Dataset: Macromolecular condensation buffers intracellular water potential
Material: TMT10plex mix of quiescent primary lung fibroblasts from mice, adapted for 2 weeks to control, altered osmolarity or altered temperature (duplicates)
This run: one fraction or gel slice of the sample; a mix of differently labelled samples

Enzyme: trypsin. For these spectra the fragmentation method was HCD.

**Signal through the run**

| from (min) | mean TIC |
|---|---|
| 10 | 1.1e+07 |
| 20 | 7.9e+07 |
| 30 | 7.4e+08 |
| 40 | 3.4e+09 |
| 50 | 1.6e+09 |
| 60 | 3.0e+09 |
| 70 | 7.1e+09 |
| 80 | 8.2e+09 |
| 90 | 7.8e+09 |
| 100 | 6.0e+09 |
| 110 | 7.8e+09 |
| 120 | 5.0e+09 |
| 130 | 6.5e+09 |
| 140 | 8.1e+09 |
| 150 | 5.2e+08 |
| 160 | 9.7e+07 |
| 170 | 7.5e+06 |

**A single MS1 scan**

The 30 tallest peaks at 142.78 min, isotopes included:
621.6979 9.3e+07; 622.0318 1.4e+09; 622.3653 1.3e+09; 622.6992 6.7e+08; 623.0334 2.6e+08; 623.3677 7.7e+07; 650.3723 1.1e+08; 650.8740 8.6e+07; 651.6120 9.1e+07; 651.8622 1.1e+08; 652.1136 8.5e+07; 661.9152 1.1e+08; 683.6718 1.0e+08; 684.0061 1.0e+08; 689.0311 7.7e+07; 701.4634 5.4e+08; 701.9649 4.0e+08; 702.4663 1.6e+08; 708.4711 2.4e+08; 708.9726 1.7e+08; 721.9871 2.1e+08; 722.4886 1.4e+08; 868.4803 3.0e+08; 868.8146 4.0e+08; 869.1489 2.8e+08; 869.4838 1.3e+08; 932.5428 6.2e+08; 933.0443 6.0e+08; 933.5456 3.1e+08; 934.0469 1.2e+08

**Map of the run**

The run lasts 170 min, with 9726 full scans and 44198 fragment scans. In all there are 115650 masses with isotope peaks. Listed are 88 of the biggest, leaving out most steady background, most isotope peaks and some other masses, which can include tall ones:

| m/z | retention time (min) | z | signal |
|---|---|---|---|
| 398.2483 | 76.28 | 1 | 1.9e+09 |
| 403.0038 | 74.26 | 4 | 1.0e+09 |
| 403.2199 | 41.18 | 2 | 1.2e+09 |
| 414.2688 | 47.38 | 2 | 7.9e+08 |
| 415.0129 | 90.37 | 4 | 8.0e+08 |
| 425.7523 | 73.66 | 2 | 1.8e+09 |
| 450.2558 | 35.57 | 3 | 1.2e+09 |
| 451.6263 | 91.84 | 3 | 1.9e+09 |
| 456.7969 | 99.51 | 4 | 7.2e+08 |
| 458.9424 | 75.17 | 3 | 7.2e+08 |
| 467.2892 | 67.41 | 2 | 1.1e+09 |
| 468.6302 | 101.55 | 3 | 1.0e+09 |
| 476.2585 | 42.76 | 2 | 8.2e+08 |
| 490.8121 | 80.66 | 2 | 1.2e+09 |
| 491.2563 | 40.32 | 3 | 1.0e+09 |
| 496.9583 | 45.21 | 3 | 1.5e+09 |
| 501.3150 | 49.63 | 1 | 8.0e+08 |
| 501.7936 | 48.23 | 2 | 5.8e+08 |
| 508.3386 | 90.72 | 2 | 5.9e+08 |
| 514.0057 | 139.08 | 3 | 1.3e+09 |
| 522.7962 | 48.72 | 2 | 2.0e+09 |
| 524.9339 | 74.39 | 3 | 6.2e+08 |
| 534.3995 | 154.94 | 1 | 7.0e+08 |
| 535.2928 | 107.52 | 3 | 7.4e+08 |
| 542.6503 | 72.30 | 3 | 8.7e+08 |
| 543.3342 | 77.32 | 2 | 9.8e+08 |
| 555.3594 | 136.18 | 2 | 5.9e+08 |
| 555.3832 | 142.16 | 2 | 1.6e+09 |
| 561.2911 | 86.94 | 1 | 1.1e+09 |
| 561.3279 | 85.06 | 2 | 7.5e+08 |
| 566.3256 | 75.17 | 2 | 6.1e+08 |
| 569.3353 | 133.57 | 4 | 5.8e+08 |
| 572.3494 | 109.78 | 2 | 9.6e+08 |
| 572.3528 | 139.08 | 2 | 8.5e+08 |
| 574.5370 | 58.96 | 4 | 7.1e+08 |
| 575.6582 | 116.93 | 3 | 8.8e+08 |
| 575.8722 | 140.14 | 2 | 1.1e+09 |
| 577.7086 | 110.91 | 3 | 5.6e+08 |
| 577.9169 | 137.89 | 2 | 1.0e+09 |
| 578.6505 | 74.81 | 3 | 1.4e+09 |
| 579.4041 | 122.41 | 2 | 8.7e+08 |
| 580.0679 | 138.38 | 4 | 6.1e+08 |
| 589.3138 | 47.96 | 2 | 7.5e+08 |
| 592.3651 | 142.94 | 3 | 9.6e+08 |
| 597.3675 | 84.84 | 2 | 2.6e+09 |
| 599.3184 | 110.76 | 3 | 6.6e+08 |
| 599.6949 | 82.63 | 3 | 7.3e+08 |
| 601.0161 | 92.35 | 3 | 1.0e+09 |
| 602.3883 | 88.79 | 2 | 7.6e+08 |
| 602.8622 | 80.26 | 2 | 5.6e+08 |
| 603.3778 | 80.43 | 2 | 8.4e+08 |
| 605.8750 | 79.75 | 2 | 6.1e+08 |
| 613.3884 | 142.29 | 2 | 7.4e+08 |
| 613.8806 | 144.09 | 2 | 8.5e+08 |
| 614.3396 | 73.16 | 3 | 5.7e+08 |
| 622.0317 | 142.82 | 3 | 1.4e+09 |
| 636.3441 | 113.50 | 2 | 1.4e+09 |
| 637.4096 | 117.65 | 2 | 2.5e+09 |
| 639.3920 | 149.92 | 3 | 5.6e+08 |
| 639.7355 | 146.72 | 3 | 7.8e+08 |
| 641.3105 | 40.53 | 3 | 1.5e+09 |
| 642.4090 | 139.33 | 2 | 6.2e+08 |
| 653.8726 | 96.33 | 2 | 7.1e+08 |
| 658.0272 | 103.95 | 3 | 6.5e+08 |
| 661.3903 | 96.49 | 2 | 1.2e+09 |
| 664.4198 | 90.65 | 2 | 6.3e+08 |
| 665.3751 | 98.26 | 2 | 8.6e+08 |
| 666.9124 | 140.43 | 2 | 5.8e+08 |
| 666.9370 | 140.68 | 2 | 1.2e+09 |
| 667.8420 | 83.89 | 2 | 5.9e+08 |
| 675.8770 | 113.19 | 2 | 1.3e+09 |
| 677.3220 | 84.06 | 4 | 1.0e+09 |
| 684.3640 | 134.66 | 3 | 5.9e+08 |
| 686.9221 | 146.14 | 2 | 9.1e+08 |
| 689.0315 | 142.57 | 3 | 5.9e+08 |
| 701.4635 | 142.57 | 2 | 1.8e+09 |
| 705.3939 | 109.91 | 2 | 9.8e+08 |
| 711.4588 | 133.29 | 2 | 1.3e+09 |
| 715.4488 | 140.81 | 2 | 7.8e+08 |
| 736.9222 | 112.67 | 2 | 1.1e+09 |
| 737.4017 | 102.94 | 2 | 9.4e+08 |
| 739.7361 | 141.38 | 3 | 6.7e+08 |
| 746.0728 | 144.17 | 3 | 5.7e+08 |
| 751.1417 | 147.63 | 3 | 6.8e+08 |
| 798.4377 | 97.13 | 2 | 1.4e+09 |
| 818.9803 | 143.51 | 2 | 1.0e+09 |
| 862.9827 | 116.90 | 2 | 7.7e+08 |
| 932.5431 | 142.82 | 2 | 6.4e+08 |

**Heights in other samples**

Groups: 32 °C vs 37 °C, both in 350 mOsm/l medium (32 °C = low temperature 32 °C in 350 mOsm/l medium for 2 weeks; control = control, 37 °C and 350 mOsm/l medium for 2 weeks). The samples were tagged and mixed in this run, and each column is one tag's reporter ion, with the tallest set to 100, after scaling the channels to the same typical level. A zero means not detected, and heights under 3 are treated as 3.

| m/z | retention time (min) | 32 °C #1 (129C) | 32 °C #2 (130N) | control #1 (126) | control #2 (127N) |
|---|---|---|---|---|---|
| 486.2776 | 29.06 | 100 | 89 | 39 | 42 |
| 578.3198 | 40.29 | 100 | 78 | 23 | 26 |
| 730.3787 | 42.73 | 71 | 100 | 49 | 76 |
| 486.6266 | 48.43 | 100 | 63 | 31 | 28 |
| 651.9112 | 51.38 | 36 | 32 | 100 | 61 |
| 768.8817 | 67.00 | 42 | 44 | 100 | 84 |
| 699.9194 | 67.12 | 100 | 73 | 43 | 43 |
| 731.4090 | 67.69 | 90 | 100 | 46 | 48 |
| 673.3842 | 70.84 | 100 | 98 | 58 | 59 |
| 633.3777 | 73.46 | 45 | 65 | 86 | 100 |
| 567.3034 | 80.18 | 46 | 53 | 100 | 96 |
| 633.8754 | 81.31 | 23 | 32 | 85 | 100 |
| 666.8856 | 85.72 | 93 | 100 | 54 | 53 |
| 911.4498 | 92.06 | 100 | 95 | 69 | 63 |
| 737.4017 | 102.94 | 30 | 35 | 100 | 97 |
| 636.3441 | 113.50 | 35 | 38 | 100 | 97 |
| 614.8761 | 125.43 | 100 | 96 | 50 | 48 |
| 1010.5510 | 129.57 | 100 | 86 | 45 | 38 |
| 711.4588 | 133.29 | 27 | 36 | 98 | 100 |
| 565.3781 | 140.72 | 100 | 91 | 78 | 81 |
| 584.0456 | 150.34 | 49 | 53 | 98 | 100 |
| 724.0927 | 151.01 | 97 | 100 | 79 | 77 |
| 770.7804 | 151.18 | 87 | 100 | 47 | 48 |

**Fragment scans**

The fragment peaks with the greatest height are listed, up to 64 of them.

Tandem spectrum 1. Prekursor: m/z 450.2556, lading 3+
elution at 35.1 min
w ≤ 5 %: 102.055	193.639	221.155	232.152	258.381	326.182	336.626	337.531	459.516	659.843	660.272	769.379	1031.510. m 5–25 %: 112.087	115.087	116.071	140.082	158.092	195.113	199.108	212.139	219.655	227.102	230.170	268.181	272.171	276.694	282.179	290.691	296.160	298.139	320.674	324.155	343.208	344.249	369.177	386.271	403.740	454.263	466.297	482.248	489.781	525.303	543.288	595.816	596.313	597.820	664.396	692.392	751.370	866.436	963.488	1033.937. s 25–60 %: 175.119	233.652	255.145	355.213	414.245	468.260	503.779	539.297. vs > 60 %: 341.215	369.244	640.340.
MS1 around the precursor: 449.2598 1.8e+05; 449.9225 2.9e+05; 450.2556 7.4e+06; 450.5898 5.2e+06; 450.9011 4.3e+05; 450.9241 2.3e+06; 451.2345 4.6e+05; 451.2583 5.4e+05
Matches:
  (tmt)-RPPEPEAAPR - firm, 99%
Source protein: Fibulin-2 (Fbln2, P37889)
Peak identities: 102.055: imm. E | 112.087: imm. R-NH3 | 158.092: y1-NH3 | 175.119: y1 | 193.639: b1++ | 195.113: int. PP | 199.108: int. PE-CO | 227.102: int. PE | 230.170: tag ion | 233.652: b2-NH3++ | 255.145: y2-NH3 | 272.171: y2 | 282.179: b3-NH3++ | 290.691: b3++ | 298.139: int. PEA | 320.674: y6++ | 324.155: int. PPE | 326.182: y3-NH3 | 343.208: y3 | 355.213: b4++ | 369.177: int. PEAA | 386.271: b1 | 403.740: b5++ | 414.245: y4 | 466.297: b2-NH3 | 468.260: b6++ | 482.248: y9++ | 503.779: b7++ | 539.297: b8++ | 543.288: y5 | 640.340: y6 | 692.392: b4-NH3 | 751.370: y7-H2O | 769.379: y7 | 866.436: y8 | 963.488: y9

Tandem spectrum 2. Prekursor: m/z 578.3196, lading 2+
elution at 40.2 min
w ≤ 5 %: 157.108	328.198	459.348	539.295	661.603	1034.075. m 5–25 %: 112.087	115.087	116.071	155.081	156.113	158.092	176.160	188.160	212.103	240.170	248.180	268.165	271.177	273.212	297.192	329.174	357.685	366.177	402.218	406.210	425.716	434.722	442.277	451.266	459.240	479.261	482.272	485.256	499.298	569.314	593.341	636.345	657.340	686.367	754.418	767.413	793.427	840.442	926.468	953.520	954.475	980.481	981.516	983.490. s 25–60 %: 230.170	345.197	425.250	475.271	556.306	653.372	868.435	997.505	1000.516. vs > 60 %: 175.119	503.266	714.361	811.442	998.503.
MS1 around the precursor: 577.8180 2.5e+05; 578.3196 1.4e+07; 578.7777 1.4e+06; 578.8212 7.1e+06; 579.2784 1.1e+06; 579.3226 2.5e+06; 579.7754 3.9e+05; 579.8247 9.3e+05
Matches:
  (tmt)-DGTPGGPGIR - firm, 99%
Source protein: Collagen alpha-1(III) chain (Col3a1, P08121)
Peak identities: 112.087: imm. R-NH3 | 155.081: int. PG | 157.108: y1-H2O | 158.092: y1-NH3 | 175.119: y1 | 212.103: int. PGG | 230.170: tag ion | 268.165: int. PGI | 271.177: y2-NH3 | 328.198: y3-NH3 | 345.197: b1 | 366.177: int. PGGPG | 402.218: b2 | 425.250: y4-NH3 | 442.277: y4 | 475.271: a3 | 479.261: int. PGGPGI | 482.272: y5-NH3 | 485.256: b3-H2O | 499.298: y5 | 503.266: b3 | 539.295: y6-NH3 | 569.314: p-H2O++ | 636.345: y7-NH3 | 653.372: y7 | 657.340: b5 | 686.367: a6 | 714.361: b6 | 754.418: y8 | 793.427: y9-H2O | 811.442: y9 | 840.442: a8 | 868.435: b8 | 953.520: a9 | 981.516: b9

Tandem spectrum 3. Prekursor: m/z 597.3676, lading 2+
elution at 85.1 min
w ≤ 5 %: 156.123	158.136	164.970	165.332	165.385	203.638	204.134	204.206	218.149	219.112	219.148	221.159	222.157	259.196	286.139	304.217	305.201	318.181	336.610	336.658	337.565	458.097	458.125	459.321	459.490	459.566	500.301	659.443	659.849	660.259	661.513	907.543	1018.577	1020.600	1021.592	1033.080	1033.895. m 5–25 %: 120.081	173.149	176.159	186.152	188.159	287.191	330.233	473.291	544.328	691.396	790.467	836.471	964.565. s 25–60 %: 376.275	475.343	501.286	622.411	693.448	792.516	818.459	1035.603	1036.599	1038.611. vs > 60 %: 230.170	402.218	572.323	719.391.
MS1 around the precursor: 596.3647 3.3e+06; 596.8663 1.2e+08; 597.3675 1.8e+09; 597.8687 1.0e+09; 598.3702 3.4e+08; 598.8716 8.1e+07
Matches:
  (tmt)-GDVAFVK(tmt) - firm, 99%
Source protein: Serotransferrin (TF, Q29443, Bos taurus) (or a close relative), a common contaminant
Peak identities: 120.081: imm. F | 219.112: int. AF | 230.170: tag ion | 259.196: a1 | 286.139: int. DVA | 287.191: b1 | 318.181: int. VAF | 376.275: y1 | 402.218: b2 | 473.291: a3 | 475.343: y2 | 501.286: b3 | 544.328: a4 | 572.323: b4 | 622.411: y3 | 691.396: a5 | 693.448: y4 | 719.391: b5 | 790.467: a6 | 792.516: y5 | 818.459: b6 | 907.543: y6

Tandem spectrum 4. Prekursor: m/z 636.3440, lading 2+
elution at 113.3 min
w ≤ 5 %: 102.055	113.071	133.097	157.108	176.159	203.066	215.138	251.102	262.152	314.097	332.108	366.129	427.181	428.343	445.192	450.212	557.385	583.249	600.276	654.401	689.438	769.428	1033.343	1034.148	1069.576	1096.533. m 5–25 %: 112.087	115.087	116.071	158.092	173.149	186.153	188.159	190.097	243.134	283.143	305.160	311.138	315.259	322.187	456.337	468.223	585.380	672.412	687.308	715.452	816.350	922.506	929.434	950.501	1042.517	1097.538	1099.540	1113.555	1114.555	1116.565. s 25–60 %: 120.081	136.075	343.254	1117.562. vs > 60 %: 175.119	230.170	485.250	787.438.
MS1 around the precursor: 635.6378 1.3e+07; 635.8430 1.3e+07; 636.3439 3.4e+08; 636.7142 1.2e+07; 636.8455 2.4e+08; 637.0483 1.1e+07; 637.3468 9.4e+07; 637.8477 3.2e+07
Matches:
  (tmt)-LLESDYFR - firm, 99%
Source protein: ERO1-like protein alpha (Ero1a, Q8R180)
Peak identities: 102.055: imm. E | 112.087: imm. R-NH3 | 120.081: imm. F | 136.075: imm. Y | 157.108: y1-H2O | 158.092: y1-NH3 | 175.119: y1 | 203.066: int. SD | 215.138: int. LE-CO | 230.170: tag ion | 243.134: int. LE | 283.143: int. YF-CO | 305.160: y2-NH3 | 311.138: int. YF | 314.097: int. ESD-H2O | 315.259: a1 | 322.187: y2 | 332.108: int. ESD | 343.254: b1 | 366.129: int. SDY | 428.343: a2 | 445.192: int. LESD | 456.337: b2 | 468.223: y3-NH3 | 485.250: y3 | 557.385: a3 | 583.249: y4-NH3 | 585.380: b3 | 600.276: y4 | 654.401: b4-H2O | 672.412: b4 | 687.308: y5 | 769.428: b5-H2O | 787.438: b5 | 816.350: y6 | 922.506: a6 | 929.434: y7 | 950.501: b6

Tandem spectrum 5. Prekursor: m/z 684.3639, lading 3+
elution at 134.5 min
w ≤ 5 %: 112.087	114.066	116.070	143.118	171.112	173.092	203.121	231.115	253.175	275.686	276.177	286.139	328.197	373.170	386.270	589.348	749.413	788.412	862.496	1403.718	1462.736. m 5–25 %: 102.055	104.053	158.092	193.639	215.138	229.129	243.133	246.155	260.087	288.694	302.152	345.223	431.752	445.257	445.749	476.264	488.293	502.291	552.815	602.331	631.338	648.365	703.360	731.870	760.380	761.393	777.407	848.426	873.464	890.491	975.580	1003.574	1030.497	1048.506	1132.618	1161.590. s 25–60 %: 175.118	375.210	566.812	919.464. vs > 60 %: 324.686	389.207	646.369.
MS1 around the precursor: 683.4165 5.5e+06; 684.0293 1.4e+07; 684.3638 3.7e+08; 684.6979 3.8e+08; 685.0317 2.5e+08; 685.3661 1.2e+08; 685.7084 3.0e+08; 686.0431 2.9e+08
Matches:
  (tmt)-RFDEILEASDGIMVAR - firm, 99%
Source protein: Pyruvate kinase PKM (Pkm, P52480)
Peak identities: 102.055: imm. E | 104.053: imm. M | 112.087: imm. R-NH3 | 143.118: int. GI-CO | 158.092: y1-NH3 | 171.112: int. GI | 175.118: y1 | 193.639: b1++ | 203.121: int. MV-CO | 215.138: int. EI-CO | 229.129: y2-NH3 | 231.115: int. MV | 243.133: int. EI | 246.155: y2 | 260.087: int. SDG | 286.139: int. DGI | 302.152: int. GIM | 324.686: b3++ | 328.197: y3-NH3 | 345.223: y3 | 373.170: int. SDGI | 386.270: b1 | 389.207: b4++ | 445.749: b5++ | 476.264: y4 | 502.291: b6++ | 566.812: b7++ | 589.348: y5 | 602.331: b8++ | 631.338: b3-NH3 | 646.369: y6 | 648.365: b3 | 703.360: b10++ | 731.870: b11++ | 749.413: a4 | 760.380: b4-NH3 | 761.393: y7 | 777.407: b4 | 788.412: b12++ | 848.426: y8 | 862.496: a5 | 873.464: b5-NH3 | 890.491: b5 | 919.464: y9 | 975.580: a6 | 1003.574: b6 | 1030.497: y10-H2O | 1048.506: y10 | 1132.618: b7 | 1161.590: y11 | 1403.718: y13 | 1462.736: b11

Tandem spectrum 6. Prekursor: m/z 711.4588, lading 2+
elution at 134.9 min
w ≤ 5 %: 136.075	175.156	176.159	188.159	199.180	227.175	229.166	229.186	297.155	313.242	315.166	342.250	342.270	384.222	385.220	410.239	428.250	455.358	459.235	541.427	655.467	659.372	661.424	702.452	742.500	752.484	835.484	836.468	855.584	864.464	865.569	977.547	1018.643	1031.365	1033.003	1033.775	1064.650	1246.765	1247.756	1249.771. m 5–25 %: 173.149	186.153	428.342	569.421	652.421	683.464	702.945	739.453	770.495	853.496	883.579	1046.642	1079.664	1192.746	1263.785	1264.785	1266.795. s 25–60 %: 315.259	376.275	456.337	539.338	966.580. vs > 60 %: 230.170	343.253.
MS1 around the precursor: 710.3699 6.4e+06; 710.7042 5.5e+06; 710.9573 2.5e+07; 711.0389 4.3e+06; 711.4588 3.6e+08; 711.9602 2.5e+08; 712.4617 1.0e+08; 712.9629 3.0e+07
Matches:
  (tmt)-LIINSLYK(tmt) - firm, 99%
Source protein: Endoplasmin (Hsp90b1, P08113)
Peak identities: 136.075: imm. Y | 199.180: int. II-CO | 227.175: int. II | 230.170: tag ion | 297.155: int. INS-H2O | 315.166: int. INS | 315.259: a1 | 343.253: b1 | 376.275: y1 | 428.250: int. IINS | 428.342: a2 | 456.337: b2 | 539.338: y2 | 541.427: a3 | 569.421: b3 | 652.421: y3 | 655.467: a4 | 683.464: b4 | 702.452: p-H2O++ | 702.945: p-NH3++ | 739.453: y4 | 742.500: a5 | 752.484: b5-H2O | 770.495: b5 | 835.484: y5-H2O | 836.468: y5-NH3 | 853.496: y5 | 855.584: a6 | 865.569: b6-H2O | 883.579: b6 | 966.580: y6 | 1018.643: a7 | 1046.642: b7 | 1079.664: y7

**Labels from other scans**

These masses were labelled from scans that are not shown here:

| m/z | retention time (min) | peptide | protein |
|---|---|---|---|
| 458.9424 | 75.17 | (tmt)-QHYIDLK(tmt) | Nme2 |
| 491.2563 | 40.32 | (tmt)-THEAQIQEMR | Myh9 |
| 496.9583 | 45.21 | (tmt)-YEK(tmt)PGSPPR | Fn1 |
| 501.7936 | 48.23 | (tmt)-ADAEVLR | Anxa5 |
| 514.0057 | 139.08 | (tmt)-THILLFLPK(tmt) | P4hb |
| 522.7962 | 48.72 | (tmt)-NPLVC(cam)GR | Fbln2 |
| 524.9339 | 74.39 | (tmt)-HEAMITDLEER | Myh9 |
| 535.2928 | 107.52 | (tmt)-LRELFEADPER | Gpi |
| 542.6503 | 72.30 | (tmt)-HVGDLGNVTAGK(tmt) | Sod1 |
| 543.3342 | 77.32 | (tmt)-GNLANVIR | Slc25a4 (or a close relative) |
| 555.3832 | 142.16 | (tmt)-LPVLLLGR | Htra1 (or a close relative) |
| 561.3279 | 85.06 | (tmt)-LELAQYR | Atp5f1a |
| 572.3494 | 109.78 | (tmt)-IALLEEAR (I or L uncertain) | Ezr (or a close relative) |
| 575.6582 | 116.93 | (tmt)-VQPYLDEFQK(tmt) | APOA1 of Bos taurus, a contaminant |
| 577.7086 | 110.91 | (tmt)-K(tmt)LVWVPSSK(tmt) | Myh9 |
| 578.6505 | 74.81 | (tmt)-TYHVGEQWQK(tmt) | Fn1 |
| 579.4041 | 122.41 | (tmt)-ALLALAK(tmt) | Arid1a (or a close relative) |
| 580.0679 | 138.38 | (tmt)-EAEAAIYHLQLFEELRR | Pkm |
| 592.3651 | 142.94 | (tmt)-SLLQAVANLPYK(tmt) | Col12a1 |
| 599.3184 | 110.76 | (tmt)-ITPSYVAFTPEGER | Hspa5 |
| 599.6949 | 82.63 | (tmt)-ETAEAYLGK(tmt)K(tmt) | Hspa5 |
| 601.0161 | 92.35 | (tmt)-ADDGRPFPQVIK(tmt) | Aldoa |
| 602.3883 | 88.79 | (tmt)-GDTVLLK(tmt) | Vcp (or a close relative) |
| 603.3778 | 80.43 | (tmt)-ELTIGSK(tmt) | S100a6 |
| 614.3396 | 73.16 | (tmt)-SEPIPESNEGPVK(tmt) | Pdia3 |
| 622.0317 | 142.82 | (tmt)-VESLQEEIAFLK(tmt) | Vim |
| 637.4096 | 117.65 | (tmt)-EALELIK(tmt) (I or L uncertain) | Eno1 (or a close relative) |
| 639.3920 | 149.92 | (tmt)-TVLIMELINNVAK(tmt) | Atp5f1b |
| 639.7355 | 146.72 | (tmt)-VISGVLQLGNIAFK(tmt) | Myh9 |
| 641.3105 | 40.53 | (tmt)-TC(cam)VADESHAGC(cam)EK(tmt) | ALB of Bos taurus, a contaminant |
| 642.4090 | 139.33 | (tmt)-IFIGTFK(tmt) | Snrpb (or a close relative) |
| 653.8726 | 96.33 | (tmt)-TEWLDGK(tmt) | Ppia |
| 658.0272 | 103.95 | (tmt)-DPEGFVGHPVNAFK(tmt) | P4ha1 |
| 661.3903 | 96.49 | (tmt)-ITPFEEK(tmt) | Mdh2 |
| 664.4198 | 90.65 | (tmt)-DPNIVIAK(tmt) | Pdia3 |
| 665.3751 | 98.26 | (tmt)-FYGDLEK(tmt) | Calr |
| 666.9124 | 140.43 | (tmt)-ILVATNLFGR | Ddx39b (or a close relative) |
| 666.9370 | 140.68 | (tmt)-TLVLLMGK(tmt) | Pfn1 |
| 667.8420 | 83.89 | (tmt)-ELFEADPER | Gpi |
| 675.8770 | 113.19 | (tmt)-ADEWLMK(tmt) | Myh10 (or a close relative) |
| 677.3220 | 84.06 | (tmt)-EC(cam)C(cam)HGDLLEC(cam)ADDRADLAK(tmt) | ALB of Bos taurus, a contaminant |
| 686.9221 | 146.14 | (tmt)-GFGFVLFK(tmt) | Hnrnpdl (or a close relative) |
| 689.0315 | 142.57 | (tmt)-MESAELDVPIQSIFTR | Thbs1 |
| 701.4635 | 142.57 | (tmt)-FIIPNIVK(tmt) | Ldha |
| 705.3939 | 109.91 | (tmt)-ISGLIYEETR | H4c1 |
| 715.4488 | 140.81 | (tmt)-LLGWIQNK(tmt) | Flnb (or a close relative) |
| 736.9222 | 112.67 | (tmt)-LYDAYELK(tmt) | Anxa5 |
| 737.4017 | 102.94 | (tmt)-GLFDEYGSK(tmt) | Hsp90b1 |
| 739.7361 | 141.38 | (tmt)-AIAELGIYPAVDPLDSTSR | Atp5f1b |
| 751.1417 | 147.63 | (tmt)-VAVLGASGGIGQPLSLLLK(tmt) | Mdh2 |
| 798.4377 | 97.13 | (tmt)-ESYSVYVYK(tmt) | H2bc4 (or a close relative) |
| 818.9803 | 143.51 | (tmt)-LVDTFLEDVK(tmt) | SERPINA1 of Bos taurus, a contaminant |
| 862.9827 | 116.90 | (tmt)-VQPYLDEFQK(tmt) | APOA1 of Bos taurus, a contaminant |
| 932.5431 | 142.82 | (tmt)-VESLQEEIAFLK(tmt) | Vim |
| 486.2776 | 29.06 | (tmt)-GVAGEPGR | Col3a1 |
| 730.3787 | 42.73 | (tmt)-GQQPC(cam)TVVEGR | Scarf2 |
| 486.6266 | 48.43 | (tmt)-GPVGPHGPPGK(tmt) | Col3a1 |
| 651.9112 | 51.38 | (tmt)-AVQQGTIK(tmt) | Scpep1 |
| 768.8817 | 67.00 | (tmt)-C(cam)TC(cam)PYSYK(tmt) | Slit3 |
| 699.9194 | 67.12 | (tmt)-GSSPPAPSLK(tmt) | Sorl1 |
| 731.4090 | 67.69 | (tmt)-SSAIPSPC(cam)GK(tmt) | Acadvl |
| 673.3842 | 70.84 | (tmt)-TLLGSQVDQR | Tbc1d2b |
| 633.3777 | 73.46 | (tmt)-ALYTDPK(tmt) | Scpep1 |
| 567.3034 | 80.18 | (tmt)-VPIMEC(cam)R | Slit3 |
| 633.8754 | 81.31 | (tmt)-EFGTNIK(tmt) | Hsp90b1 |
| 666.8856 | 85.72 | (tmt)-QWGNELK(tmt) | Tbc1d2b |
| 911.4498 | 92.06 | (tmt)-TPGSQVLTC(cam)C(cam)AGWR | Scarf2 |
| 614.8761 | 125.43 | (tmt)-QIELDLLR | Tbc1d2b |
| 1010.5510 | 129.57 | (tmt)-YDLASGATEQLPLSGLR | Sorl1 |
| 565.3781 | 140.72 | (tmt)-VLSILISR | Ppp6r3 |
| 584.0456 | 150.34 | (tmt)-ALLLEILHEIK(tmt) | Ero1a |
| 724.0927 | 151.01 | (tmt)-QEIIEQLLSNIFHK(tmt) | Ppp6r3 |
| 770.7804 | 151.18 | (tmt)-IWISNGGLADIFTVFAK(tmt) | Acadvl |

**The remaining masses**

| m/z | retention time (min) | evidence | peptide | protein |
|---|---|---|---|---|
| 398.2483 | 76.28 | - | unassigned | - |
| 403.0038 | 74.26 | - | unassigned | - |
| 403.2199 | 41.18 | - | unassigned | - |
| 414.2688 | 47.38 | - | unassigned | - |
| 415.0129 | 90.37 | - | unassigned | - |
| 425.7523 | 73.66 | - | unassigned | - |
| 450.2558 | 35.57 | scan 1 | (tmt)-RPPEPEAAPR | Fbln2 |
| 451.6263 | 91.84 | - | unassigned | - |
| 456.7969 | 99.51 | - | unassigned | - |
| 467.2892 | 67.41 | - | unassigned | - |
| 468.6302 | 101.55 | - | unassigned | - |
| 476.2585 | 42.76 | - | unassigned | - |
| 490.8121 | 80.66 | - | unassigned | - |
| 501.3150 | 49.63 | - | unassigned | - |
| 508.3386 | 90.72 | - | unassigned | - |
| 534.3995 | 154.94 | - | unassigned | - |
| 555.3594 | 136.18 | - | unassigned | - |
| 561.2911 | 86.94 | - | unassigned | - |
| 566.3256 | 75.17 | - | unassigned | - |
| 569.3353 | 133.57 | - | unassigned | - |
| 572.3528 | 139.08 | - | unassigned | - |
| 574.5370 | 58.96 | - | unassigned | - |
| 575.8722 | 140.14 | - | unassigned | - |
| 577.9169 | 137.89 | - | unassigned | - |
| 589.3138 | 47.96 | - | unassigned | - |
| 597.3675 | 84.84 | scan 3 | (tmt)-GDVAFVK(tmt) | TF of Bos taurus (or a close relative), a contaminant |
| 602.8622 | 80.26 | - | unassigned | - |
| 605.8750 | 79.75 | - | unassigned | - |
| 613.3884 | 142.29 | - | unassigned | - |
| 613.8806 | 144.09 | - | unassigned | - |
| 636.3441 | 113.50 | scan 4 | (tmt)-LLESDYFR | Ero1a |
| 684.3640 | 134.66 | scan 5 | (tmt)-RFDEILEASDGIMVAR | Pkm |
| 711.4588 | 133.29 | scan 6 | (tmt)-LIINSLYK(tmt) | Hsp90b1 |
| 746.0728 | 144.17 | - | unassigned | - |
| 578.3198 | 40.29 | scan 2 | (tmt)-DGTPGGPGIR | Col3a1 |

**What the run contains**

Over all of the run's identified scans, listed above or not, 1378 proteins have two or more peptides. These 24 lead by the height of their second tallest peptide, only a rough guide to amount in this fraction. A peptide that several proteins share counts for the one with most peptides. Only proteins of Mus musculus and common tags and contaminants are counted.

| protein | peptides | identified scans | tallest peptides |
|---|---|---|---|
| Fibronectin (Fn1, P11276) | 44 | 172 | 1.5e+09 1.4e+09 5.1e+08 |
| Fibulin-2 (Fbln2, P37889) | 16 | 64 | 2.0e+09 1.2e+09 1.9e+08 |
| Albumin (ALB, P02769, Bos taurus), a common contaminant | 29 | 129 | 1.5e+09 1.0e+09 5.6e+08 |
| Endoplasmin (Hsp90b1, P08113) | 13 | 51 | 1.3e+09 9.4e+08 1.3e+08 |
| Myosin-9 (Myh9, Q8VDD5) | 22 | 154 | 1.0e+09 7.8e+08 6.2e+08 |
| ATP synthase F(1) complex subunit alpha, mitochondrial (Atp5f1a, Q03265) | 10 | 44 | 1.2e+09 7.5e+08 1.6e+08 |
| Malate dehydrogenase, mitochondrial (Mdh2, P08249) | 8 | 67 | 1.2e+09 6.8e+08 6.8e+08 |
| Endoplasmic reticulum chaperone BiP (Hspa5, P20029) | 10 | 73 | 7.3e+08 6.6e+08 5.6e+08 |
| Pyruvate kinase PKM (Pkm, P52480) | 12 | 92 | 6.1e+08 5.9e+08 2.5e+08 |
| Glucose-6-phosphate isomerase (Gpi, P06745) | 8 | 23 | 7.4e+08 5.9e+08 7.1e+07 |
| Annexin A5 (Anxa5, P48036) | 7 | 11 | 1.1e+09 5.8e+08 4.1e+07 |
| Protein disulfide-isomerase A3 (Pdia3, P27773) | 8 | 41 | 6.3e+08 5.7e+08 3.8e+08 |
| ATP synthase F(1) complex catalytic subunit beta, mitochondrial (Atp5f1b, P56480) | 10 | 41 | 6.7e+08 5.6e+08 1.4e+08 |
| Collagen alpha-1(XII) chain (Col12a1, Q60847) | 29 | 84 | 9.6e+08 5.0e+08 3.0e+08 |
| Myosin-10 (Myh10, Q61879) | 36 | 121 | 1.3e+09 4.7e+08 2.4e+08 |
| Tubulin beta-5 chain (Tubb5, P99024) | 8 | 24 | 1.1e+09 4.2e+08 1.5e+07 |
| Filamin-B (Flnb, Q80X90) | 21 | 60 | 7.8e+08 4.1e+08 2.6e+08 |
| Heat shock cognate 71 kDa protein (Hspa8, P63017) | 12 | 54 | 5.1e+08 4.0e+08 4.9e+07 |
| Transgelin (Tagln, P37804) | 8 | 32 | 4.6e+08 4.0e+08 2.1e+07 |
| Protein disulfide-isomerase (P4hb, P09103) | 12 | 60 | 1.3e+09 3.9e+08 6.5e+07 |
| Prolyl 4-hydroxylase subunit alpha-1 (P4ha1, Q60715) | 9 | 42 | 6.5e+08 3.8e+08 2.4e+08 |
| Fructose-bisphosphate aldolase A (Aldoa, P05064) | 12 | 36 | 1.0e+09 3.6e+08 1.4e+08 |
| Hemoglobin subunit beta (HBB, P02070, Bos taurus), a common contaminant | 8 | 13 | 3.9e+08 3.5e+08 4.4e+07 |
| Ornithine aminotransferase, mitochondrial (Oat, P29758) | 4 | 10 | 5.1e+08 3.5e+08 1.2e+07 |

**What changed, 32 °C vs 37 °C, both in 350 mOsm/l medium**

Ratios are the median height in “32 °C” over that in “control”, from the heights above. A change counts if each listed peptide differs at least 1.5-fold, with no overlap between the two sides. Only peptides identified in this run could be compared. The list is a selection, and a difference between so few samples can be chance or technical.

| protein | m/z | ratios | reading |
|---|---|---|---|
| Collagen alpha-1(III) chain (Col3a1, P08121) | 578.3198, 486.6266, 486.2776 | 3.6, 2.8, 2.3 | up in 32 °C |
| Sortilin-related receptor (Sorl1, O88307) | 1010.5510, 699.9194 | 2.2, 2.01 | up in 32 °C |
| Very long-chain specific acyl-CoA dehydrogenase, mitochondrial (Acadvl, P50544) | 731.4090, 770.7804 | 2.02, 1.97 | up in 32 °C |
| TBC1 domain family member 2B (Tbc1d2b, Q3U0J8) | 614.8761, 673.3842, 666.8856 | 2, 1.7, 1.8 | up in 32 °C |
| Scavenger receptor class F member 2 (Scarf2, P59222) | 911.4498, 730.3787 | 1.48, 1.4 | no clear difference |
| Serine/threonine-protein phosphatase 6 regulatory subunit 3 (Ppp6r3, Q922D4) | 724.0927, 565.3781 | 1.3, 1.2 | no clear difference |
| Retinoid-inducible serine carboxypeptidase (Scpep1, Q920A5) | 633.3777, 651.9112 | 0.59, 0.42 | down in 32 °C |
| Slit homolog 3 protein (Slit3, Q9WVB4) | 567.3034, 768.8817 | 0.51, 0.47 | down in 32 °C |
| ERO1-like protein alpha (Ero1a, Q8R180) | 636.3441, 584.0456 | 0.37, 0.52 | down in 32 °C |
| Endoplasmin (Hsp90b1, P08113) | 711.4588, 737.4017, 633.8754 | 0.32, 0.33, 0.3 | down in 32 °C |

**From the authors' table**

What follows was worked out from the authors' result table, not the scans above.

Title: Protein content of quiescent primary mouse lung fibroblasts under standard culture conditions [1-372 of 7082]

Primary fibroblasts isolated from mouse lung were grown to confluence, so that they stopped dividing, and then kept for two weeks at 37 °C in medium of 350 mOsm/l. These cultures were the reference condition in a study of how cells keep the availability of free water in the cytoplasm stable when temperature or external osmotic strength changes.

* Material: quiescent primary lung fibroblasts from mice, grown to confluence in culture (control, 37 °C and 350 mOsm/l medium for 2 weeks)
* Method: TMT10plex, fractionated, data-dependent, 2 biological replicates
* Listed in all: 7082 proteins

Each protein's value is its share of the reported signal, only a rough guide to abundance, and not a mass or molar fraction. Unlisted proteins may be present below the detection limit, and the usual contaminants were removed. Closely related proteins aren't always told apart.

symbol,protein,abundance (%)
Fn1,Fibronectin,1.4
Hspa5,Endoplasmic reticulum chaperone BiP,1.2
Myh9,Myosin-9,1
Hsp90b1,Endoplasmin,0.77
Col12a1,Collagen alpha-1(XII) chain,0.75
Myh10,Myosin-10,0.55
Ahnak,AHNAK nucleoprotein,0.54
P4hb,Protein disulfide-isomerase,0.54
Gapdh,Glyceraldehyde-3-phosphate dehydrogenase,0.51
Thbs1,Thrombospondin-1,0.47
Hspg2,Basement membrane-specific heparan sulfate proteoglycan core protein,0.45
Dync1h1,Cytoplasmic dynein 1 heavy chain 1,0.44
Actb,"Actin, cytoplasmic 1",0.44
Eno1,Alpha-enolase,0.41
Pgk1,Phosphoglycerate kinase 1,0.4
Pdia4,Protein disulfide-isomerase A4,0.38
Flnb,Filamin-B,0.37
Pkm,Pyruvate kinase PKM,0.37
Calr,Calreticulin,0.36
Flna,Filamin-A,0.35
Vim,Vimentin,0.34
Pdia3,Protein disulfide-isomerase A3,0.32
Plec,Plectin,0.32
Serpinh1,Serpin H1,0.31
Hsp90ab1,Heat shock protein HSP 90-beta,0.29
Eef1a1,Elongation factor 1-alpha 1,0.29
Tln1,Talin-1,0.28
Eef2,Elongation factor 2,0.28
Sptan1,"Spectrin alpha chain, non-erythrocytic 1",0.28
Hspa8,Heat shock cognate 71 kDa protein,0.28
Gpi,Glucose-6-phosphate isomerase,0.26
Tpm1,"Tropomyosin 1, alpha",0.25
Hspd1,"60 kDa heat shock protein, mitochondrial",0.25
Actn4,Alpha-actinin-4,0.24
Atp5f1b,"ATP synthase F(1) complex catalytic subunit beta, mitochondrial",0.24
Fbln2,Fibulin-2,0.23
Cltc,Clathrin heavy chain 1,0.23
Lgals1,Galectin-1,0.22
Ero1a,ERO1-like protein alpha,0.22
Hyou1,Hypoxia up-regulated protein 1,0.21
Vcp,Transitional endoplasmic reticulum ATPase,0.21
Tuba1b,Tubulin alpha-1B chain,0.21
Ldha,L-lactate dehydrogenase A chain,0.21
Tubb4b,Tubulin beta-4B chain,0.21
Anxa1,Annexin A1,0.21
Iqgap1,Ras GTPase-activating-like protein IQGAP1,0.2
Vcl,Vinculin,0.2
Msn,Moesin,0.2
Hspa4,Heat shock 70 kDa protein 4,0.19
Col1a1,Collagen alpha-1(I) chain,0.19
Hspa9,"Stress-70 protein, mitochondrial",0.19
Myof,Myoferlin,0.19
Ppia,Peptidyl-prolyl cis-trans isomerase A,0.18
Sptbn1,"Spectrin beta chain, non-erythrocytic 1",0.18
Lamb1,Laminin subunit beta-1,0.17
Bgn,Biglycan,0.17
Anxa6,Annexin,0.17
Eprs1,Bifunctional glutamate/proline--tRNA ligase,0.17
Atp5f1a,"ATP synthase F(1) complex subunit alpha, mitochondrial",0.17
Fbn1,Fibrillin-1,0.17
Aldoa,Fructose-bisphosphate aldolase,0.17
Actn1,F-actin cross-linking protein,0.17
Lmna,Prelamin-A/C,0.17
Ywhae,14-3-3 protein epsilon,0.17
P4ha1,Prolyl 4-hydroxylase subunit alpha-1,0.17
Canx,Calnexin,0.17
Tagln,Transgelin,0.16
Aldh1a1,Aldehyde dehydrogenase 1A1,0.16
Lamc1,Laminin subunit gamma-1,0.16
Mdh2,"Malate dehydrogenase, mitochondrial",0.15
Anxa2,Annexin A2,0.15
Gdi2,Rab GDP dissociation inhibitor beta,0.15
Tagln2,Transgelin-2,0.15
Flnc,Filamin-C,0.15
Utrn,Utrophin,0.14
Pls3,Plastin-3,0.14
Calu,Calumenin,0.13
Tpm4,Tropomyosin alpha-4 chain,0.13
Prdx1,Peroxiredoxin-1,0.13
Psap,Prosaposin,0.13
Aldh1l2,Mitochondrial 10-formyltetrahydrofolate dehydrogenase,0.13
Pgam1,Phosphoglycerate mutase 1,0.13
Oat,"Ornithine aminotransferase, mitochondrial",0.13
Rrbp1,Ribosome-binding protein 1,0.13
Nid2,Nidogen-2,0.13
Got2,"Aspartate aminotransferase, mitochondrial",0.13
Hsp90aa1,Heat shock protein HSP 90-alpha,0.13
Tkt,Transketolase,0.13
Uggt1,UDP-glucose:glycoprotein glucosyltransferase 1,0.12
Uba1,Ubiquitin-like modifier-activating enzyme 1,0.12
Gcn1,Stalled ribosome sensor GCN1,0.12
Aldh2,"Aldehyde dehydrogenase, mitochondrial",0.12
Lama5,Laminin subunit alpha-5,0.12
Prdx6,Peroxiredoxin-6,0.12
Cfl1,Cofilin-1,0.12
Atp2a2,Sarcoplasmic/endoplasmic reticulum calcium ATPase 2,0.12
Mfge8,Lactadherin,0.12
Gsn,Gelsolin,0.12
Cct5,T-complex protein 1 subunit epsilon,0.12
Myl12a,"Myosin, light chain 12A, regulatory, non-sarcomeric",0.12
Aco2,"Aconitate hydratase, mitochondrial",0.12
Cct2,T-complex protein 1 subunit beta,0.11
Aars1,"Alanine--tRNA ligase, cytoplasmic",0.11
Gstp1/Gstp2,Glutathione S-transferase P 1,0.11
Hdlbp,Vigilin,0.11
Htra1,Serine protease HTRA1,0.11
Atp1a1,Sodium/potassium-transporting ATPase subunit alpha-1,0.11
Myl6,Myosin light polypeptide 6,0.11
Fscn1,Fascin,0.11
Tpi1,Triosephosphate isomerase,0.11
Syncrip,Heterogeneous nuclear ribonucleoprotein Q,0.11
Col1a2,Collagen alpha-2(I) chain,0.11
C3,Complement C3,0.11
Rars1,"Arginine--tRNA ligase, cytoplasmic",0.1
Macf1,"Microtubule-actin cross-linking factor 1, isoforms 1/2/3/4",0.1
Prdx5,"Peroxiredoxin-5, mitochondrial",0.1
Npepps,Puromycin-sensitive aminopeptidase,0.1
Tnc,Tenascin,0.1
Pdcd6ip,Programmed cell death 6-interacting protein,0.1
Lrp1,Prolow-density lipoprotein receptor-related protein 1,0.1
Ncl,Nucleolin,0.1
Hnrnpu,Heterogeneous nuclear ribonucleoprotein U,0.099
Lars1,"Leucine--tRNA ligase, cytoplasmic",0.099
Anxa5,Annexin A5,0.098
Ppib,Peptidyl-prolyl cis-trans isomerase B,0.098
Txn,Thioredoxin,0.097
Ezr,Ezrin,0.096
Ckap4,Cytoskeleton-associated protein 4,0.096
Uso1,General vesicular transport factor p115,0.096
Plod2,"Procollagen-lysine,2-oxoglutarate 5-dioxygenase 2",0.096
Nme2,Nucleoside diphosphate kinase B,0.096
Cct8,T-complex protein 1 subunit theta,0.095
Stip1,Stress-induced-phosphoprotein 1,0.095
Hnrnpa3,Heterogeneous nuclear ribonucleoprotein A3,0.093
Tars1,"Threonine--tRNA ligase 1, cytoplasmic",0.092
H2bc12/H2bc7/Hist1h2bp/…,Histone H2B type 1-K,0.092
Tpr,Nucleoprotein TPR,0.092
Anxa3,Annexin A3,0.092
Ywhaz,14-3-3 protein zeta/delta,0.092
Manf,Mesencephalic astrocyte-derived neurotrophic factor,0.091
Ktn1,Kinectin,0.091
Ctnna1,Catenin alpha-1,0.091
Cand1,Cullin-associated NEDD8-dissociated protein 1,0.09
Iars1,"Isoleucine--tRNA ligase, cytoplasmic",0.09
Txnrd1,"Thioredoxin reductase 1, cytoplasmic",0.089
Cald1,Caldesmon 1,0.089
Eef1b,Elongation factor 1-beta,0.089
Copb1,Coatomer subunit beta,0.089
Mprip,Myosin phosphatase Rho-interacting protein,0.089
Psmd2,26S proteasome non-ATPase regulatory subunit 2,0.089
Kif5b,Kinesin-1 heavy chain,0.088
Ranbp2,E3 SUMO-protein ligase RanBP2,0.088
Esd,S-formylglutathione hydrolase,0.088
Copa,Coatomer subunit alpha,0.088
Txndc5,Thioredoxin domain-containing protein 5,0.088
Pdia6,Protein disulfide-isomerase A6,0.087
Mvp,Major vault protein,0.087
Kpnb1,Importin subunit beta-1,0.086
Ehd1,EH domain-containing protein 1,0.086
Wdr1,WD repeat-containing protein 1,0.086
Por,NADPH--cytochrome P450 reductase,0.086
Myo1c,Unconventional myosin-Ic,0.086
Rpn1,Dolichyl-diphosphooligosaccharide--protein glycosyltransferase subunit 1,0.085
Pygb,"Glycogen phosphorylase, brain form",0.084
Idh2,"Isocitrate dehydrogenase [NADP], mitochondrial",0.084
Ddx1,ATP-dependent RNA helicase DDX1,0.084
Ddb1,DNA damage-binding protein 1,0.083
Ndrg1,Protein NDRG1,0.083
Tpp2,Tripeptidyl-peptidase 2,0.083
Sars1,"Serine--tRNA ligase, cytoplasmic",0.083
Cct4,T-complex protein 1 subunit delta,0.083
Fasn,Fatty acid synthase,0.083
Fkbp10,Peptidyl-prolyl cis-trans isomerase FKBP10,0.083
Arf1/Arf3,ADP-ribosylation factor 1,0.083
Gars1,Glycine--tRNA ligase,0.083
Atic,Bifunctional purine biosynthesis protein ATIC,0.082
Nucb1,Nucleobindin-1,0.082
Rack1,Small ribosomal subunit protein RACK1,0.082
Pfn1,Profilin-1,0.081
Eea1,Early endosome antigen 1,0.081
Eef1d,Elongation factor 1-delta,0.081
Cct7,T-complex protein 1 subunit eta,0.081
Hadha,"Trifunctional enzyme subunit alpha, mitochondrial",0.081
Cct3,T-complex protein 1 subunit gamma,0.081
Hsph1,Heat shock protein 105 kDa,0.081
Ddx3y,ATP-dependent RNA helicase DDX3Y,0.081
Golgb1,Golgin B1,0.08
Vcam1,Vascular cell adhesion protein 1,0.08
Glud1,"Glutamate dehydrogenase 1, mitochondrial",0.08
Hmgb1,High mobility group protein B1,0.079
Serpine1,Plasminogen activator inhibitor 1,0.079
Ganab,Neutral alpha-glucosidase AB,0.079
Hnrnpd,Heterogeneous nuclear ribonucleoprotein D0,0.079
Ddx5,Probable ATP-dependent RNA helicase DDX5,0.079
Syne2,Nesprin-2,0.079
Eif3a,Eukaryotic translation initiation factor 3 subunit A,0.078
Pgm1,Phosphoglucomutase-1,0.078
Ubr4,E3 ubiquitin-protein ligase UBR4,0.078
Rab1a,Ras-related protein Rab-1A,0.077
Snd1,Staphylococcal nuclease domain-containing protein 1,0.077
Itgav,Integrin alpha-V,0.077
Acat1,"Acetyl-CoA acetyltransferase, mitochondrial",0.077
Top2b,DNA topoisomerase 2-beta,0.076
Taldo1,Transaldolase,0.076
Pabpc1,Polyadenylate-binding protein 1,0.076
Psmd1,26S proteasome non-ATPase regulatory subunit 1,0.076
Phgdh,D-3-phosphoglycerate dehydrogenase,0.075
Snrnp200,U5 small nuclear ribonucleoprotein 200 kDa helicase,0.075
Hnrnpk,Heterogeneous nuclear ribonucleoprotein K,0.075
Dlat,"Dihydrolipoyllysine-residue acetyltransferase component of pyruvate dehydrogenase complex, mitochondrial",0.075
Ahcy,Adenosylhomocysteinase,0.075
Lmnb1,Lamin-B1,0.075
Nid1,Nidogen-1,0.075
Eif4a1,Eukaryotic initiation factor 4A-I,0.075
Rai14,Ankycorbin,0.074
Copg1,Coatomer subunit gamma-1,0.074
Tcp1,T-complex protein 1 subunit alpha,0.074
Ogdh,2-oxoglutarate dehydrogenase complex component E1,0.074
Vars1,Valine--tRNA ligase,0.074
Golga3,Golgin A3,0.074
Tgm2,Protein-glutamine gamma-glutamyltransferase 2,0.074
Eif2s2,Eukaryotic translation initiation factor 2 subunit 2,0.073
Lonp1,"Lon protease homolog, mitochondrial",0.073
Pck2,"Phosphoenolpyruvate carboxykinase [GTP], mitochondrial",0.073
Yars,Tyrosine--tRNA ligase,0.073
Col5a2,Collagen alpha-2(V) chain,0.073
Rcn3,Reticulocalbin-3,0.072
Rps3,Small ribosomal subunit protein uS3,0.072
Ctsd,Cathepsin D,0.072
Ncam1,Neural cell adhesion molecule 1,0.072
Hnrnpl,RRM domain-containing protein,0.071
Ap2b1,AP-2 complex subunit beta,0.071
Ppp2r1a,Serine/threonine-protein phosphatase 2A 65 kDa regulatory subunit A alpha isoform,0.07
Cct6a,T-complex protein 1 subunit zeta,0.07
Ckap5,Cytoskeleton-associated protein 5,0.07
Eef1g,Elongation factor 1-gamma,0.069
Vdac1,Non-selective voltage-gated ion channel VDAC1,0.069
Dst,Dystonin,0.069
Cyb5r3,NADH-cytochrome b5 reductase 3,0.069
Prpf8,Pre-mRNA-processing-splicing factor 8,0.069
Serpinb6b,NK13,0.068
Nars1,"Asparagine--tRNA ligase, cytoplasmic",0.068
Psmc3,26S proteasome regulatory subunit 6A,0.068
Tpm3,Tpm3 protein,0.068
Sh3gl1,Endophilin-A2,0.067
Rnh1,Ribonuclease inhibitor,0.067
Rpsa,Small ribosomal subunit protein uS2,0.066
Dars1,"Aspartate--tRNA ligase, cytoplasmic",0.066
C1qbp,"Complement component 1 Q subcomponent-binding protein, mitochondrial",0.066
Ywhag,14-3-3 protein gamma,0.065
Sec31a,Protein transport protein Sec31A,0.065
Fh,"Fumarate hydratase, mitochondrial",0.065
Eif4g1,Eukaryotic translation initiation factor 4 gamma 1,0.065
Mthfd1l,"Monofunctional C1-tetrahydrofolate synthase, mitochondrial",0.065
Cs,"Citrate synthase, mitochondrial",0.064
Copb2,Coatomer subunit beta',0.064
Ccn1,CCN family member 1,0.064
P4ha2,Prolyl 4-hydroxylase subunit alpha-2,0.063
Prep,Prolyl endopeptidase,0.063
Acaa2,"3-ketoacyl-CoA thiolase, mitochondrial",0.063
Hnrnpm,Heterogeneous nuclear ribonucleoprotein M,0.063
Fam114a1,Protein Noxp20,0.063
Rbp1,Retinol-binding protein 1,0.063
Psmc2,26S proteasome regulatory subunit 7,0.063
Immt,MICOS complex subunit MIC60,0.062
Tpt1,Translationally-controlled tumor protein,0.062
Nedd4,E3 ubiquitin-protein ligase NEDD4,0.062
G6pdx,Glucose-6-phosphate 1-dehydrogenase X,0.062
Ugt1a7,UDP-glucuronosyltransferase 1A7,0.062
Pa2g4,Proliferation-associated protein 2G4,0.062
Sdha,"Succinate dehydrogenase [ubiquinone] flavoprotein subunit, mitochondrial",0.061
Lrrc59,Leucine-rich repeat-containing protein 59,0.061
Sparc,SPARC,0.061
Parp1,Poly [ADP-ribose] polymerase 1,0.061
Psmc1,26S proteasome regulatory subunit 4,0.061
Aldh18a1,Delta-1-pyrroline-5-carboxylate synthase,0.06
Cd2ap,CD2-associated protein,0.06
Actg1,Gamma actin-like protein,0.06
Ptgis,Prostacyclin synthase,0.06
Cavin1,Caveolae-associated protein 1,0.06
Mylk,"Myosin light chain kinase, smooth muscle",0.06
Ugdh,UDP-glucose 6-dehydrogenase,0.06
Sfpq,"Splicing factor, proline- and glutamine-rich",0.059
Tpm2,Tpm2 protein,0.059
Ldhb,L-lactate dehydrogenase B chain,0.059
Sf3b1,Splicing factor 3B subunit 1,0.059
Pfkl,"ATP-dependent 6-phosphofructokinase, liver type",0.059
Capn2,Calpain-2 catalytic subunit,0.059
Eif3b,Eukaryotic translation initiation factor 3 subunit B,0.059
Idh1,Isocitrate dehydrogenase [NADP] cytoplasmic,0.058
Ola1,Obg-like ATPase 1,0.058
Aebp1,Adipocyte enhancer-binding protein 1,0.058
Arcn1,Coatomer subunit delta,0.058
Palld,Palladin,0.058
Me1,NADP-dependent malic enzyme,0.058
Srsf1,Serine/arginine-rich splicing factor 1,0.058
Asph,Aspartyl/asparaginyl beta-hydroxylase,0.058
Scp2,Sterol carrier protein 2,0.058
Gsto1,Glutathione S-transferase omega-1,0.057
Loxl2,Lysyl oxidase homolog 2,0.057
Clu,Clusterin,0.057
Des,Desmin,0.057
Myo1b,Unconventional myosin-Ib,0.057
Cars1,"Cysteine--tRNA ligase, cytoplasmic",0.057
Oxct1,"Succinyl-CoA:3-ketoacid coenzyme A transferase 1, mitochondrial",0.057
Usp5,Ubiquitin carboxyl-terminal hydrolase 5,0.057
Atp6v1a,V-type proton ATPase catalytic subunit A,0.057
Sec23a,Protein transport protein Sec23A,0.057
Psmd3,26S proteasome non-ATPase regulatory subunit 3,0.057
Ipo5,Importin-5,0.057
Gmps,GMP synthase [glutamine-hydrolyzing],0.057
Rps3a,Small ribosomal subunit protein eS1,0.057
Hk1,Hexokinase,0.057
Actr3,Actin-related protein 3,0.056
Ccn2,CCN family member 2,0.056
S100a11,Protein S100-A11,0.056
Cnn2,Calponin-2,0.056
C1s1,Complement C1s-1 subcomponent,0.056
Dpysl3,Dihydropyrimidinase-related protein 3,0.056
Rplp2,Large ribosomal subunit protein P2,0.056
Nampt,Nicotinamide phosphoribosyltransferase,0.056
Tinagl1,Tubulointerstitial nephritis antigen-like,0.056
Clip1,CAP-Gly domain-containing linker protein 1,0.056
Tln2,Talin-2,0.056
Glg1,Golgi apparatus protein 1,0.056
Clic4,Chloride intracellular channel protein 4,0.055
Park7,Parkinson disease protein 7 homolog,0.055
Psmd6,26S proteasome non-ATPase regulatory subunit 6,0.055
Rpl4,Large ribosomal subunit protein uL4,0.055
Tmed10,Transmembrane emp24 domain-containing protein 10,0.055
Hnrnpul2,Heterogeneous nuclear ribonucleoprotein U-like protein 2,0.055
Eif5,Eukaryotic translation initiation factor 5,0.055
Atp5pd,"ATP synthase peripheral stalk subunit d, mitochondrial",0.055
Kars1,Lysine--tRNA ligase,0.055
Glod4,Glyoxalase domain-containing protein 4,0.055
Pfkp,"ATP-dependent 6-phosphofructokinase, platelet type",0.054
Acly,ATP-citrate synthase,0.054
Septin11,Septin-11,0.054
Capzb,F-actin-capping protein subunit beta,0.054
Ahnak2,AHNAK nucleoprotein 2,0.054
Rcn2,Reticulocalbin-2,0.054
Pla2g4a,Cytosolic phospholipase A2,0.054
Eftud2,116 kDa U5 small nuclear ribonucleoprotein component,0.054
Ugp2,UTP--glucose-1-phosphate uridylyltransferase,0.053
Eif2s1,Eukaryotic translation initiation factor 2 subunit 1,0.053
Ap2a2,AP-2 complex subunit alpha-2,0.053
Map1b,Microtubule-associated protein 1B,0.053
Arhgdib,Rho GDP-dissociation inhibitor 2,0.053
Atp5po,"ATP synthase peripheral stalk subunit OSCP, mitochondrial",0.052
Vwa5a,von Willebrand factor A domain-containing protein 5A,0.052
Ide,Insulin-degrading enzyme,0.052
Fabp5,Fatty acid-binding protein 5,0.052
Slc25a3,Solute carrier family 25 member 3,0.052
Shmt2,"Serine hydroxymethyltransferase, mitochondrial",0.052
Septin2,Septin-2,0.052
Hspa1b,Heat shock 70 kDa protein 1B,0.052
Rab7a,Ras-related protein Rab-7a,0.052
Serpinb6,Serpin B6,0.052
Esyt1,Extended synaptotagmin-1,0.052
Psmc4,26S proteasome regulatory subunit 6B,0.052
Asns,Asparagine synthetase [glutamine-hydrolyzing],0.052
Cap1,Adenylyl cyclase-associated protein 1,0.052
Hnrnpf,Heterogeneous nuclear ribonucleoprotein F,0.052
Lman1,Protein ERGIC-53,0.052
Rtn4,Reticulon-4,0.051
Dstn,Destrin,0.051
Dctn1,Dynactin subunit 1,0.051
Xdh,Xanthine dehydrogenase/oxidase,0.051
Xpo1,Exportin-1,0.051
Ruvbl1,RuvB-like 1,0.051
St13,Hsc70-interacting protein,0.051
Serpinb9,Leukocyte elastase inhibitor,0.051

Secreted matrix proteins and their processing machinery sit near the top, including fibronectin, collagens XII and I, thrombospondin-1, perlecan (HSPG2) and fibulin-2, together with ER chaperones and folding enzymes such as BiP, endoplasmin, protein disulfide-isomerases and serpin H1. This is typical of fibroblasts that are actively making extracellular matrix. Non-muscle myosins, filamins, vimentin and glycolytic enzymes are also abundant.